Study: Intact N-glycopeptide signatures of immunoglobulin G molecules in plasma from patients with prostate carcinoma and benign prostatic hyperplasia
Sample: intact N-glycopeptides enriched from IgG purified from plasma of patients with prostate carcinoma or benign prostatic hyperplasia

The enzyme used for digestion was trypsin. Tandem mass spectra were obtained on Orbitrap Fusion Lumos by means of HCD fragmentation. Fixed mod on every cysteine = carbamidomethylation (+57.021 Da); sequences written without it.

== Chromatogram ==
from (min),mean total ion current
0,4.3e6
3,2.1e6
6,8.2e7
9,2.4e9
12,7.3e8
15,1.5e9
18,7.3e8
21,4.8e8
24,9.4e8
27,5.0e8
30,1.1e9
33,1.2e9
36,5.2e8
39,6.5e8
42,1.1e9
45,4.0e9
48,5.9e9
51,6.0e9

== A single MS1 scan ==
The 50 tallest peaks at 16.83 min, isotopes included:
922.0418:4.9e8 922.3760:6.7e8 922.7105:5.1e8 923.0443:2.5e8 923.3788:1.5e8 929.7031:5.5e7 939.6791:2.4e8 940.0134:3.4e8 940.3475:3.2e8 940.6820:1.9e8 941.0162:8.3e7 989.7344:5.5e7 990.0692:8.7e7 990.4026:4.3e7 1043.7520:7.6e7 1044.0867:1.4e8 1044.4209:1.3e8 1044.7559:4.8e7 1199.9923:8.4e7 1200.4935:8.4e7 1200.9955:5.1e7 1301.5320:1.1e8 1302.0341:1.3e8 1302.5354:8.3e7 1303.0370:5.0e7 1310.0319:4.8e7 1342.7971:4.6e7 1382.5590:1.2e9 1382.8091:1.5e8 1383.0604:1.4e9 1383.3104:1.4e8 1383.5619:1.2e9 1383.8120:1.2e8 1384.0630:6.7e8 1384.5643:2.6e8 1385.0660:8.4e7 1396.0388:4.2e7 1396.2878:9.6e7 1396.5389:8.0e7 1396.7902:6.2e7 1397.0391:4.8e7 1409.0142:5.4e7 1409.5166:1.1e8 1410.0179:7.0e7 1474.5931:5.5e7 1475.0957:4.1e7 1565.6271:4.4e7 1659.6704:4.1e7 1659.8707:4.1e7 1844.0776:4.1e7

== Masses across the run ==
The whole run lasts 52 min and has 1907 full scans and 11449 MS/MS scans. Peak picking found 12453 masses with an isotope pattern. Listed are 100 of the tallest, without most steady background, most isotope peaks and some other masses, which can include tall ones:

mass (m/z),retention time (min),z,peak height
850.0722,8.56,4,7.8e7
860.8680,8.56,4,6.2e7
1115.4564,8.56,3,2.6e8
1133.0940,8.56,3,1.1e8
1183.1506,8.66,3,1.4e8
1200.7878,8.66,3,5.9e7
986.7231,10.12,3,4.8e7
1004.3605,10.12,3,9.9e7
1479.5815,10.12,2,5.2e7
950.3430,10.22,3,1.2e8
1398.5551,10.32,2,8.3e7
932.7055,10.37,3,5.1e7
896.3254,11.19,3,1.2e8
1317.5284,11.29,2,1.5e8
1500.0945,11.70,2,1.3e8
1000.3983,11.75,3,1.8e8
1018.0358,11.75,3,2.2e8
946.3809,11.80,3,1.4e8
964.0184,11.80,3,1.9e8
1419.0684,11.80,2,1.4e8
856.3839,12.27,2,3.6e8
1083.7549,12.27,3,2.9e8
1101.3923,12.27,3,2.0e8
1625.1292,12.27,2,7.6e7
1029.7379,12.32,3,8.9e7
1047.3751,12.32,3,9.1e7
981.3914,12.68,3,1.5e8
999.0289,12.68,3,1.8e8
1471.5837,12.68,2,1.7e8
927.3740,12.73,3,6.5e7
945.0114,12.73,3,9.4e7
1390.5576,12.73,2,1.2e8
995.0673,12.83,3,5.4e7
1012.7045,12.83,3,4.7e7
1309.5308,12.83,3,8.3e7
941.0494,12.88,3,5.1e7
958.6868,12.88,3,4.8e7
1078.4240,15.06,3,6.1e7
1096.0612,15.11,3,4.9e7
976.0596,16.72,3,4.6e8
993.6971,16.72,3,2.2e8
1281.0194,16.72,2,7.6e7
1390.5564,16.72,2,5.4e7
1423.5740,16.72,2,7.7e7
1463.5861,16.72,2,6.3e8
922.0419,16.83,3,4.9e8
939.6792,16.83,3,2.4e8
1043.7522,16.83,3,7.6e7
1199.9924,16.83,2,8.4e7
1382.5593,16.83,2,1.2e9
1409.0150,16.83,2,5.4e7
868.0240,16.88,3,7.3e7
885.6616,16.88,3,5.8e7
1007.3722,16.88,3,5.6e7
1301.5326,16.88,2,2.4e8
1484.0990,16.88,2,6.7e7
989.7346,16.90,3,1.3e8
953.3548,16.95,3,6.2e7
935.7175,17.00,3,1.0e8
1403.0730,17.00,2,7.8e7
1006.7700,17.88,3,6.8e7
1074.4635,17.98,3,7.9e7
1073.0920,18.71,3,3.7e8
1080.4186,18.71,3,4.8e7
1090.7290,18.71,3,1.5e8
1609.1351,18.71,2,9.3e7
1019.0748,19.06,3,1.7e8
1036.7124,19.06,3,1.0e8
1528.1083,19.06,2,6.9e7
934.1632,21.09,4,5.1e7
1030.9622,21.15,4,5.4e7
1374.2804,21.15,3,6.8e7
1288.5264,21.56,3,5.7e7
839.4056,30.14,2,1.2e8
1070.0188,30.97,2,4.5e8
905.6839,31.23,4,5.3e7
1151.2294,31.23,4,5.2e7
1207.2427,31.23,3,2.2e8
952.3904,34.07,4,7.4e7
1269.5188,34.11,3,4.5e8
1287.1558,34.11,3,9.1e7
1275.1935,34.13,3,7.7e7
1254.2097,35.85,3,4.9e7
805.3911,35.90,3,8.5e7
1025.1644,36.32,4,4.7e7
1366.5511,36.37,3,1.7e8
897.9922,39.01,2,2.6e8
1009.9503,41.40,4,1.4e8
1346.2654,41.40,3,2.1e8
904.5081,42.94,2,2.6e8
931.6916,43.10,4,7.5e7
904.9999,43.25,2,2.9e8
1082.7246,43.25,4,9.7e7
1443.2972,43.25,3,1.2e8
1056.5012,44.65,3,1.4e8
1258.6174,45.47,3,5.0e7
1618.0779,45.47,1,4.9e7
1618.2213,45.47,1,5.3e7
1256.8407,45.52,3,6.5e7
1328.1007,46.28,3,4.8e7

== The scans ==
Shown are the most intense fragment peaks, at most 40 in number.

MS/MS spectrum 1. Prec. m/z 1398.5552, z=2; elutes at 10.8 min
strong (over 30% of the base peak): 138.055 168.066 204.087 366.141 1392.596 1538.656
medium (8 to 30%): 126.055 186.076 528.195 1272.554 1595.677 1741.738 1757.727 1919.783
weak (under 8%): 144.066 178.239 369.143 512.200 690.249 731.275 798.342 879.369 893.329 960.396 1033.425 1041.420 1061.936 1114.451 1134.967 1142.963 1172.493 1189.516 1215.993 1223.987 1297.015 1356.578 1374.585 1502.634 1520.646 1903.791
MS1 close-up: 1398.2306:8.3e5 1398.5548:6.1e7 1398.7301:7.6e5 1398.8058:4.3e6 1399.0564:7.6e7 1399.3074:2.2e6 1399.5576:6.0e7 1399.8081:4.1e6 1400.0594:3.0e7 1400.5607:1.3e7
Top hit: unassigned

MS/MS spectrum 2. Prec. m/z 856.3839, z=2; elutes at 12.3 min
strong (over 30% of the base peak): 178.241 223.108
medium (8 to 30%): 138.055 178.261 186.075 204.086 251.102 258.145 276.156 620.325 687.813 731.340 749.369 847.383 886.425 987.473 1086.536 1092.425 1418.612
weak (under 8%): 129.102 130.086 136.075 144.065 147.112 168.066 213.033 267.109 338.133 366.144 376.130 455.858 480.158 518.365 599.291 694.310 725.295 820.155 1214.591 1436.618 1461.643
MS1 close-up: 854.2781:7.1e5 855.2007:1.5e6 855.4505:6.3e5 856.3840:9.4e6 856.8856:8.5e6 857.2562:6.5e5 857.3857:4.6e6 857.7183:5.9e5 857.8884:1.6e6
Top hit: SYSCQVTHEGSTVEK - 99%
Protein: Immunoglobulin lambda-1 light chain (P0DOX8) (or a close relative)
What each peak is:
* 147.112 = y(1) +K
* 276.156 = y(2) +E
* 620.325 = y(6)
* 749.369 = y(7) +E
* 886.425 = y(8) +H
* 987.473 = y(9) +T
* 1086.536 = y(10) +V
* 1214.591 = y(11) +Q
* 687.813 = y(12) 2+ +C
* 1461.643 = y(13) +S
* 731.340 = y(13) 2+
* 251.102 = b(2) +SY
* 338.133 = b(3) +S
* 725.295 = b(6) +CQV
* 1092.425 = b(9) +THE
* 1436.618 = b(13)
* 129.102 = y(1)-H2O
* 130.086 = y(1)-NH3
* 258.145 = y(2)-H2O
* 599.291 = y(11)-NH3 2+
* 480.158 = b(4)-H2O
* 1418.612 = b(13)-H2O
* 223.108 = a(2)
* 847.383 = prec-H2O 2+
* 267.109 = HE internal
* 376.130 = SCQ internal
* 136.075 = Y immonium

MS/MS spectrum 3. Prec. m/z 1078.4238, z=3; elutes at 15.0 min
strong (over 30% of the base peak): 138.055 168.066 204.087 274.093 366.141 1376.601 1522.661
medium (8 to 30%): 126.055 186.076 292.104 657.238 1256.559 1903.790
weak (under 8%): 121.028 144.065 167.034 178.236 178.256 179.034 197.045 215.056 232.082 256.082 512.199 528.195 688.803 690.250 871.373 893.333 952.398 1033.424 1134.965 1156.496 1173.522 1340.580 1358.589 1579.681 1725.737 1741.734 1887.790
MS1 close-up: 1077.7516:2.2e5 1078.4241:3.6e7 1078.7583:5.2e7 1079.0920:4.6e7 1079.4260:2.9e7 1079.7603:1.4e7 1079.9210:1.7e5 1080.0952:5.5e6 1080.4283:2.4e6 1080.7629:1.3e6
Top hit: no peptide assigned

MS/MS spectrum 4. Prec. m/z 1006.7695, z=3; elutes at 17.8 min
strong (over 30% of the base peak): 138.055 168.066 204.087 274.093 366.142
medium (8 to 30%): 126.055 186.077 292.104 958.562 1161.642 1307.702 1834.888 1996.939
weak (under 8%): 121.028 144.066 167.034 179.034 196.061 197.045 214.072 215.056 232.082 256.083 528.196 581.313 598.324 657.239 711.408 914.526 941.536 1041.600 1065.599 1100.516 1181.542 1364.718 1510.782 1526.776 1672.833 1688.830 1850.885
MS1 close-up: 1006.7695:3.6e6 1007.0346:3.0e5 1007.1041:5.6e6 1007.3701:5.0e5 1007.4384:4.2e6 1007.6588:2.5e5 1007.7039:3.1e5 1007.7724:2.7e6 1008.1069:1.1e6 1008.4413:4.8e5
Top hit: TPLTAN[Glycan:HexNAc4Hex5Fuc1NeuAc1]ITK - 90%
Protein: Immunoglobulin alpha-2 heavy chain (P0DOX2) (or a close relative)
What each peak is:
* 598.324 = b(6)
* 711.408 = b(7) +I
* 138.055 = ox HexNAc fragment
* 144.066 = ox HexNAc fragment
* 168.066 = ox HexNAc-2H2O
* 186.077 = ox HexNAc-H2O
* 204.087 = ox HexNAc
* 274.093 = ox NeuAc-H2O
* 292.104 = ox NeuAc
* 366.142 = ox HexHexNAc
* 528.196 = ox Hex2HexNAc
* 581.313 = Y1 2+
* 657.239 = ox HexHexNAcNeuAc
* 958.562 = Y0
* 1161.642 = Y1
* 1307.702 = Y1+Fuc
* 1364.718 = Y2
* 1510.782 = Y2+Fuc
* 1526.776 = Y3
* 1688.830 = Y4
* 1850.885 = Y5

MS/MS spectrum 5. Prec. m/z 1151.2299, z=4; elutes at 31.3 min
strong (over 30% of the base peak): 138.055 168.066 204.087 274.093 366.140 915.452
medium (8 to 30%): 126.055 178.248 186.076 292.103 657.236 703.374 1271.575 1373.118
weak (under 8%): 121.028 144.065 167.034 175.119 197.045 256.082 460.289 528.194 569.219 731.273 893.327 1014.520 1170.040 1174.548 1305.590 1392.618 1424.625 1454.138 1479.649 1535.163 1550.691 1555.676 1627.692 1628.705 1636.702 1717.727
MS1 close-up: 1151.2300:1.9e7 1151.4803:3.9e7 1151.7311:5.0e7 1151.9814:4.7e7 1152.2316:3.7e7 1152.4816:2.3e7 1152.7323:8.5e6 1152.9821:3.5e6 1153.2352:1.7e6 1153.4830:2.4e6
Top hit: GLTFQQN[Glycan:HexNAc5Hex5Fuc1NeuAc1]ASSMCVPDQDTAIR - 90%
Protein: Immunoglobulin heavy constant mu (IGHM, P01871) (or a close relative)
What each peak is:
* 175.119 = y(1) +R
* 460.289 = y(4) +TAI
* 703.374 = y(6) +QD
* 915.452 = y(8) +PD
* 1014.520 = y(9) +V
* 1174.548 = y(10) +C
* 1305.590 = y(11) +M
* 1392.618 = y(12) +S
* 1479.649 = y(13) +S
* 1550.691 = y(14) +A
* 1424.625 = b(13)
* 1636.702 = b(15) +PD
* 138.055 = ox HexNAc fragment
* 144.065 = ox HexNAc fragment
* 168.066 = ox HexNAc-2H2O
* 186.076 = ox HexNAc-H2O
* 204.087 = ox HexNAc
* 274.093 = ox NeuAc-H2O
* 292.103 = ox NeuAc
* 366.140 = ox HexHexNAc
* 528.194 = ox Hex2HexNAc
* 657.236 = ox HexHexNAcNeuAc
* 1170.040 = Y0 2+
* 1271.575 = Y1 2+
* 1373.118 = Y2 2+
* 1454.138 = Y3 2+
* 1535.163 = Y4 2+

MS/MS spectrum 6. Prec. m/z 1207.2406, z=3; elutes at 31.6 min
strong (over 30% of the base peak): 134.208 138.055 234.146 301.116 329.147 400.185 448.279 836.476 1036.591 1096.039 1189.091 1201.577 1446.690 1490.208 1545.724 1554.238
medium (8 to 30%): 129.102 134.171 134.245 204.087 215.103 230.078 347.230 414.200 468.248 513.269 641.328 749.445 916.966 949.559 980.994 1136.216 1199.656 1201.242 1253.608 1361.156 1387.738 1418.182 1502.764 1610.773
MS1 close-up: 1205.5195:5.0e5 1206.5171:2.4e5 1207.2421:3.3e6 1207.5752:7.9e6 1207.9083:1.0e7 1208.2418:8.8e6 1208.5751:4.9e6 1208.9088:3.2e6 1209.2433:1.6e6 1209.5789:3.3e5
Top hit: VDNALQSGNSQESVTEQDSKDSTYSLSSTLTLSK - 99%
Protein: Immunoglobulin kappa constant (IGKC, P01834) (or a close relative)
What each peak is:
* 234.146 = y(2) +SK
* 347.230 = y(3) +L
* 448.279 = y(4) +T
* 749.445 = y(7) +STL
* 836.476 = y(8) +S
* 949.559 = y(9) +L
* 1036.591 = y(10) +S
* 1199.656 = y(11) +Y
* 1387.738 = y(13) +ST
* 1502.764 = y(14) +D
* 916.966 = y(17) 2+ +DSK
* 980.994 = y(18) 2+ +Q
* 1096.039 = y(20) 2+ +TE
* 1189.091 = y(22) 2+ +SV
* 1253.608 = y(23) 2+ +E
* 1361.156 = y(25) 2+ +SQ
* 1418.182 = y(26) 2+ +N
* 1446.690 = y(27) 2+ +G
* 1490.208 = y(28) 2+ +S
* 1554.238 = y(29) 2+ +Q
* 1610.773 = y(30) 2+ +L
* 215.103 = b(2) +VD
* 329.147 = b(3) +N
* 400.185 = b(4) +A
* 513.269 = b(5) +L
* 641.328 = b(6) +Q
* 129.102 = y(1)-H2O
* 1545.724 = y(29)-NH3 2+
* 1201.242 = prec-H2O 3+
* 1201.577 = prec-NH3 3+
* 230.078 = DN internal
* 301.116 = DNA internal
* 414.200 = DNAL internal

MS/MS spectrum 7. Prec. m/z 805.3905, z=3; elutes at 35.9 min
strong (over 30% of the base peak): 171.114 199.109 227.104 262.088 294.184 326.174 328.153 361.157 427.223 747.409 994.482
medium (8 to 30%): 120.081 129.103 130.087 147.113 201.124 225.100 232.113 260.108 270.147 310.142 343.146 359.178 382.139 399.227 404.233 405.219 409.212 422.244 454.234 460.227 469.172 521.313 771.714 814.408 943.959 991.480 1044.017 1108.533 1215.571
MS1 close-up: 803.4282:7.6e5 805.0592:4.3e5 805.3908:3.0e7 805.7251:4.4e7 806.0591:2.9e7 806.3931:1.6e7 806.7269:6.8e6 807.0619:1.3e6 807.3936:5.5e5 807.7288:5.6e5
Top hit: TPEVTCVVVDVSHEDPEVQFK - 99%
Protein: Immunoglobulin heavy constant gamma 3 (IGHG3, P01860)
What each peak is:
* 147.113 = y(1) +K
* 294.184 = y(2) +F
* 422.244 = y(3) +Q
* 521.313 = y(4) +V
* 747.409 = y(6) +PE
* 991.480 = y(8) +ED
* 1215.571 = y(10) +SH
* 814.408 = y(14) 2+
* 943.959 = y(16) 2+ +CV
* 994.482 = y(17) 2+ +T
* 1044.017 = y(18) 2+ +V
* 1108.533 = y(19) 2+ +E
* 771.714 = y(20) 3+ +P
* 199.109 = b(2) +TP
* 328.153 = b(3) +E
* 427.223 = b(4) +V
* 129.103 = y(1)-H2O
* 130.087 = y(1)-NH3
* 404.233 = y(3)-H2O
* 405.219 = y(3)-NH3
* 310.142 = b(3)-H2O
* 409.212 = b(4)-H2O
* 171.114 = a(2)
* 399.227 = a(4)
* 201.124 = VT internal
* 225.100 = SH internal
* 227.104 = PE internal
* 232.113 = CV-CO internal
* 260.108 = CV internal
* 262.088 = TC internal
* 326.174 = PEV internal
* 343.146 = VTC-H2O internal
* 359.178 = CVV internal
* 361.157 = VTC internal
* 382.139 = HED internal
* 454.234 = PEVQ internal
* 460.227 = VTCV internal
* 469.172 = SHED internal
* 120.081 = F immonium

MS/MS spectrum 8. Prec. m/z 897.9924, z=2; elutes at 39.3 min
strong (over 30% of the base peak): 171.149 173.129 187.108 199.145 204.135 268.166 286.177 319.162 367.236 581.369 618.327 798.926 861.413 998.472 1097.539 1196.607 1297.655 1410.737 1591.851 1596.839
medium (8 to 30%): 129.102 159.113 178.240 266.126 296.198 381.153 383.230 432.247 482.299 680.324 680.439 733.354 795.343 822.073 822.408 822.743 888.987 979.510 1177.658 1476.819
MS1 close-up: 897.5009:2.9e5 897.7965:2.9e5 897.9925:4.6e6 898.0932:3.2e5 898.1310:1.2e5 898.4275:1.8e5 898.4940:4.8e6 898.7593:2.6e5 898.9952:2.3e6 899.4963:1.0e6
Top hit: VVSVLTVVHQDWLN[Deamidated]GK - 99%
Protein: Immunoglobulin heavy constant gamma 2 (IGHG2, P01859)
What each peak is:
* 204.135 = y(2) +GK
* 319.162 = y(3) +N[Deamidated]
* 432.247 = y(4) +L
* 618.327 = y(5) +W
* 733.354 = y(6) +D
* 861.413 = y(7) +Q
* 998.472 = y(8) +H
* 1097.539 = y(9) +V
* 1196.607 = y(10) +V
* 1297.655 = y(11) +T
* 1410.737 = y(12) +L
* 1596.839 = y(14) +SV
* 798.926 = y(14) 2+
* 199.145 = b(2) +VV
* 286.177 = b(3) +S
* 1177.658 = b(11)
* 1476.819 = b(13) +WL
* 1591.851 = b(14) +N[Deamidated]
* 129.102 = y(1)-H2O
* 187.108 = y(2)-NH3
* 268.166 = b(3)-H2O
* 367.236 = b(4)-H2O
* 581.369 = b(6)-H2O
* 680.439 = b(7)-H2O
* 171.149 = a(2)
* 888.987 = prec-H2O 2+
* 266.126 = HQ internal
* 381.153 = HQD internal

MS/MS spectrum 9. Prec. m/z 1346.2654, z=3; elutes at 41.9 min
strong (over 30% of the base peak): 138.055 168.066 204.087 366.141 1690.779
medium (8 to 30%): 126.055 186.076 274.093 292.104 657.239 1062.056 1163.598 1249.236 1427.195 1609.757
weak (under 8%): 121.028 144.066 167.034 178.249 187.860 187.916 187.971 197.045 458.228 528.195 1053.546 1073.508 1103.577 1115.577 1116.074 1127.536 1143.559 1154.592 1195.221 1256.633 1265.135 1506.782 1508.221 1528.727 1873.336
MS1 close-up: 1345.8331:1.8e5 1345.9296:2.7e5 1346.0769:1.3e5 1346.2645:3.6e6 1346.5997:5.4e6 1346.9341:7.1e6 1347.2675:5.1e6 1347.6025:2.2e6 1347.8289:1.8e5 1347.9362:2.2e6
Top hit: VDKDLQSLEDILHQVEN[Glycan:HexNAc4Hex5NeuAc1]K - 90%
Protein: Fibrinogen gamma chain (FGG, P02679)
What each peak is:
* 458.228 = b(4)
* 1143.559 = b(10)
* 1256.633 = b(11) +I
* 1506.782 = b(13) +LH
* 138.055 = ox HexNAc fragment
* 144.066 = ox HexNAc fragment
* 168.066 = ox HexNAc-2H2O
* 186.076 = ox HexNAc-H2O
* 204.087 = ox HexNAc
* 274.093 = ox NeuAc-H2O
* 292.104 = ox NeuAc
* 366.141 = ox HexHexNAc
* 528.195 = ox Hex2HexNAc
* 657.239 = ox HexHexNAcNeuAc
* 1062.056 = Y0 2+
* 1163.598 = Y1 2+
* 1265.135 = Y2 2+
* 1427.195 = Y4 2+
* 1508.221 = Y5 2+

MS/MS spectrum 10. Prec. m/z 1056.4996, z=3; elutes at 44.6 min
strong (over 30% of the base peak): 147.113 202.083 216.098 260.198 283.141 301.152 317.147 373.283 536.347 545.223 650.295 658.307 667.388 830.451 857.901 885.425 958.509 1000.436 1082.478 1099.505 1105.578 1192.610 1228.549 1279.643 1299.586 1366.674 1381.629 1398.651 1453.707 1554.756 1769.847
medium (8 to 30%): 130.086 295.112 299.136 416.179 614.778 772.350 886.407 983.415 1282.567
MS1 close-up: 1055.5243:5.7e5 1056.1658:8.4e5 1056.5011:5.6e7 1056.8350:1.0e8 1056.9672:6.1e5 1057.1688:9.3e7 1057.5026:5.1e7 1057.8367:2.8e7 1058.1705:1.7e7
Top hit: NSVDELNNNVEAVSQTSSSSFQYMYLLK - 99%
Protein: Fibrinogen beta chain (FGB, P02675)
What each peak is:
* 147.113 = y(1) +K
* 260.198 = y(2) +L
* 373.283 = y(3) +L
* 536.347 = y(4) +Y
* 667.388 = y(5) +M
* 830.451 = y(6) +Y
* 958.509 = y(7) +Q
* 1105.578 = y(8) +F
* 1192.610 = y(9) +S
* 1279.643 = y(10) +S
* 1366.674 = y(11) +S
* 1453.707 = y(12) +S
* 1554.756 = y(13) +T
* 1769.847 = y(15) +SQ
* 885.425 = y(15) 2+
* 202.083 = b(2) +NS
* 301.152 = b(3) +V
* 416.179 = b(4) +D
* 545.223 = b(5) +E
* 658.307 = b(6) +L
* 772.350 = b(7) +N
* 1000.436 = b(9) +NN
* 1099.505 = b(10) +V
* 1228.549 = b(11) +E
* 1299.586 = b(12) +A
* 1398.651 = b(13) +V
* 130.086 = y(1)-NH3
* 283.141 = b(3)-H2O
* 983.415 = b(9)-NH3
* 1082.478 = b(10)-NH3
* 1282.567 = b(12)-NH3
* 1381.629 = b(13)-NH3
* 216.098 = SQ internal
* 295.112 = YM internal
* 299.136 = SQT-H2O internal
* 317.147 = SQT internal

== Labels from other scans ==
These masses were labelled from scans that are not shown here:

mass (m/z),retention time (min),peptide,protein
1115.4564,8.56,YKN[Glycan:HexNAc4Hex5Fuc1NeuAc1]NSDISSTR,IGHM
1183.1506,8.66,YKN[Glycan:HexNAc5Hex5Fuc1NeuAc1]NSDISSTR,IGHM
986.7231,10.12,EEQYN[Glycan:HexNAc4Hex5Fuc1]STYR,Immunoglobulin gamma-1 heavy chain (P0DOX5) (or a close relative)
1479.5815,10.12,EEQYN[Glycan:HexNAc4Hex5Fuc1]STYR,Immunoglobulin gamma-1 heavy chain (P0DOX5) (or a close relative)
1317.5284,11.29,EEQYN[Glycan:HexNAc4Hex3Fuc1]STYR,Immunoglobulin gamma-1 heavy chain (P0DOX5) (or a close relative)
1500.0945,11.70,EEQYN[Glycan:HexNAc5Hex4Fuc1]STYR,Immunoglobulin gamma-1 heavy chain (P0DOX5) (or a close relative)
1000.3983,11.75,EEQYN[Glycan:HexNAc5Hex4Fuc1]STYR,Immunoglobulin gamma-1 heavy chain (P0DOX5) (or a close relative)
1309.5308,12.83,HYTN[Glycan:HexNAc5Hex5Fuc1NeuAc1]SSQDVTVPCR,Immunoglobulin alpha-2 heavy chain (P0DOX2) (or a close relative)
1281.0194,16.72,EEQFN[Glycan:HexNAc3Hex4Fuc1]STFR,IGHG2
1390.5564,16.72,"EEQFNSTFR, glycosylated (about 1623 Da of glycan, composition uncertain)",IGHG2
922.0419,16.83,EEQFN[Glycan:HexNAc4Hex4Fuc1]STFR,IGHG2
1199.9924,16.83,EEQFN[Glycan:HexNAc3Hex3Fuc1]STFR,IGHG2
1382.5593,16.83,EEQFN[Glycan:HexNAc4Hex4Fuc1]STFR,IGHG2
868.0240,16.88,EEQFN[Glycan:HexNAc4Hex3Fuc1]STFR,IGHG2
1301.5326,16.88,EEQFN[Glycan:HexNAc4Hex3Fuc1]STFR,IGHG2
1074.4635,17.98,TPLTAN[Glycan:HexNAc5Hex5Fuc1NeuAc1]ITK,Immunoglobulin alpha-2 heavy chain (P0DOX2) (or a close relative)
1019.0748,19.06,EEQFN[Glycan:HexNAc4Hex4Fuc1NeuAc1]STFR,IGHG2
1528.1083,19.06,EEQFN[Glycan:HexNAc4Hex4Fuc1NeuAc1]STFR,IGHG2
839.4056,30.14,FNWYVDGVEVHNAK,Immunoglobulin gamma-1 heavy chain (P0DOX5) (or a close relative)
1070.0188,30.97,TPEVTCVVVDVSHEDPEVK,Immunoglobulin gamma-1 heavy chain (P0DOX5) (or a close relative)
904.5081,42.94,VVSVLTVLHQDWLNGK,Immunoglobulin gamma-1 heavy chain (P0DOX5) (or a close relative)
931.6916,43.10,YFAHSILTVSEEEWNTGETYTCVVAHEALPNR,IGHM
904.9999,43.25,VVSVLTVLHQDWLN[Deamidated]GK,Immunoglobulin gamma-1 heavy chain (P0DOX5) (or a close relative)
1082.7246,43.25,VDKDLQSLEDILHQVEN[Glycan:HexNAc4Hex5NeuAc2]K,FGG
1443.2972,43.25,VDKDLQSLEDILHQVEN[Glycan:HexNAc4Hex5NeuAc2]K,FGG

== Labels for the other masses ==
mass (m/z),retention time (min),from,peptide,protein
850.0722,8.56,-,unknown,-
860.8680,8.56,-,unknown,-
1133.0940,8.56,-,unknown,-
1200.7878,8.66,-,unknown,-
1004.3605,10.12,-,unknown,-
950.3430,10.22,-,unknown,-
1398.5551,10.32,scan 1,unknown,-
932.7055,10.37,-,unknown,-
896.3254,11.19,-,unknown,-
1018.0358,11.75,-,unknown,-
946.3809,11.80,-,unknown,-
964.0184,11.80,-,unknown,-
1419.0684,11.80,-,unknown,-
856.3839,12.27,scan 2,SYSCQVTHEGSTVEK,Immunoglobulin lambda-1 light chain (P0DOX8) (or a close relative)
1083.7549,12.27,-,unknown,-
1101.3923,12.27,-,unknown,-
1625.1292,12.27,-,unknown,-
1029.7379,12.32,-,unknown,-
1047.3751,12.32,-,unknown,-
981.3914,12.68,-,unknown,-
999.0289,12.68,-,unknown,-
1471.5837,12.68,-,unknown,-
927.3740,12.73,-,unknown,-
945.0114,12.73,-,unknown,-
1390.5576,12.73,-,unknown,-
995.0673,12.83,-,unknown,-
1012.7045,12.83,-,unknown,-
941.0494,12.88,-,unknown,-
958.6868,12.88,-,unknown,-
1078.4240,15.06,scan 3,unknown,-
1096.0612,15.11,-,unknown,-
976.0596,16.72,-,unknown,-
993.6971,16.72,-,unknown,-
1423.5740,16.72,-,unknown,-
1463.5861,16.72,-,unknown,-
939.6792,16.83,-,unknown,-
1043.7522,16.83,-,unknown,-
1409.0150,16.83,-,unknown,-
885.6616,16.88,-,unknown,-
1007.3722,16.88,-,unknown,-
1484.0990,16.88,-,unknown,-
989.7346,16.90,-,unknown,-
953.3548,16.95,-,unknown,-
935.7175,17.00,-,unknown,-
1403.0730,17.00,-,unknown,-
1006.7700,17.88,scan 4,TPLTAN[Glycan:HexNAc4Hex5Fuc1NeuAc1]ITK,Immunoglobulin alpha-2 heavy chain (P0DOX2) (or a close relative)
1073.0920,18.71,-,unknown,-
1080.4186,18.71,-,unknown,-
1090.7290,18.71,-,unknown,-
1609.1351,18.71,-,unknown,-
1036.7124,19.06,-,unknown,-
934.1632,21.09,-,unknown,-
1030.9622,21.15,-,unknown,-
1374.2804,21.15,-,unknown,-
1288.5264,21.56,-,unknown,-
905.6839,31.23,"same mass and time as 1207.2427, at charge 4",VDNALQSGNSQESVTEQDSKDSTYSLSSTLTLSK,IGKC (or a close relative)
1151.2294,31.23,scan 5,GLTFQQN[Glycan:HexNAc5Hex5Fuc1NeuAc1]ASSMCVPDQDTAIR,IGHM (or a close relative)
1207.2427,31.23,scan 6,VDNALQSGNSQESVTEQDSKDSTYSLSSTLTLSK,IGKC (or a close relative)
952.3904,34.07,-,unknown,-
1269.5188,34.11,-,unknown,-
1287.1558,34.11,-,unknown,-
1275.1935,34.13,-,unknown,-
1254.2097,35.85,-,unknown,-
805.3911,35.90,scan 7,TPEVTCVVVDVSHEDPEVQFK,IGHG3
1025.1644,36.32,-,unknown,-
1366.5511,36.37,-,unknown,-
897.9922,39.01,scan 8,VVSVLTVVHQDWLN[Deamidated]GK,IGHG2
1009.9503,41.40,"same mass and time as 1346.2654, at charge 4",VDKDLQSLEDILHQVEN[Glycan:HexNAc4Hex5NeuAc1]K,FGG
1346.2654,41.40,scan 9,VDKDLQSLEDILHQVEN[Glycan:HexNAc4Hex5NeuAc1]K,FGG
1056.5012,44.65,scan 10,NSVDELNNNVEAVSQTSSSSFQYMYLLK,FGB
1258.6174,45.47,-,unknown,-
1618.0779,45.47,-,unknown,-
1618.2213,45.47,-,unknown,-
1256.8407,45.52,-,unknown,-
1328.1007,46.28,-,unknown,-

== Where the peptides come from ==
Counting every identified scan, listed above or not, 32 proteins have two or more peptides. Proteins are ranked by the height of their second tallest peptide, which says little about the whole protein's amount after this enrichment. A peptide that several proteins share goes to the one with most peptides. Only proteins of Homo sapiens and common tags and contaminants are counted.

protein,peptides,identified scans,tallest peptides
Immunoglobulin gamma-1 heavy chain (P0DOX5) (or a close relative),15,115,4.5e8 2.9e8 1.8e8
"Immunoglobulin heavy constant gamma 2 (IGHG2, P01859)",12,74,4.9e8 2.6e8 3.4e7
Immunoglobulin alpha-2 heavy chain (P0DOX2) (or a close relative),5,27,8.3e7 7.9e7 9.9e6
"Immunoglobulin heavy constant mu (IGHM, P01871)",14,72,2.6e8 7.5e7 5.2e7
"Immunoglobulin kappa constant (IGKC, P01834) (or a close relative)",6,26,2.2e8 3.8e7 2.5e7
"Immunoglobulin heavy constant gamma 4 (IGHG4, P01861)",5,23,6.1e7 2.9e7 5.1e6
"Fibronectin (FN1, P02751)",22,41,3.0e7 2.5e7 2.1e7
"Immunoglobulin heavy constant gamma 3 (IGHG3, P01860)",3,6,8.5e7 2.1e7 2.1e6
"Fibrinogen gamma chain (FGG, P02679)",8,36,2.1e8 1.5e7 6.4e6
Immunoglobulin lambda-1 light chain (P0DOX8) (or a close relative),2,2,3.6e8 1.3e7
"Fibrinogen beta chain (FGB, P02675)",14,42,1.4e8 9.2e6 7.4e6
"Immunoglobulin J chain (JCHAIN, P01591)",2,6,9.7e6 8.7e6
"Alpha-2-macroglobulin (A2M, P01023)",8,13,8.2e6 7.5e6 5.4e6
"Albumin (ALB, P02768)",5,6,9.0e6 6.5e6 2.7e6
"Alpha-2-HS-glycoprotein (AHSG, P02765)",3,11,2.7e7 5.2e6 1.1e6
"Clusterin (CLU, P10909)",2,3,7.7e6 4.6e6
"C4b-binding protein alpha chain (C4BPA, P04003)",8,12,5.0e6 3.5e6 2.4e6
Immunoglobulin mu heavy chain (P0DOX6),3,35,3.4e7 3.1e6 0
"Immunoglobulin kappa variable 3-20 (IGKV3-20, P01619)",4,5,3.4e7 2.7e6 1.4e6
"Immunoglobulin heavy constant alpha 1 (IGHA1, P01876)",3,9,2.8e7 1.8e6 0
"Plasminogen (PLG, P00747)",3,3,3.4e6 1.7e6 1.4e6
"von Willebrand factor (VWF, P04275)",7,10,3.3e6 1.1e6 9.1e5
"Fibrinogen alpha chain (FGA, P02671)",4,7,1.0e7 1.1e6 9.5e5
"CD5 antigen-like (CD5L, O43866)",3,3,2.3e6 1.1e6 9.6e5
"Complement factor H (CFH, P08603)",4,5,2.0e6 6.7e5 4.6e5
"Immunoglobulin kappa variable 1-5 (IGKV1-5, P01602)",2,2,9.6e5 6.5e5
"Serotransferrin (TF, P02787)",2,2,1.2e6 5.9e5
"Immunoglobulin heavy variable 3-21 (IGHV3-21, A0A0B4J1V1)",2,2,1.1e6 5.8e5
"Complement C1r subcomponent (C1R, P00736)",3,3,4.4e5 4.3e5 3.9e5
"Complement C4-B (C4B, P0C0L5)",2,2,6.4e5 3.2e5
"Immunoglobulin heavy variable 3-9 (IGHV3-9, P01782)",2,2,3.7e5 0
"Vitronectin (VTN, P04004)",2,2,1.8e6 0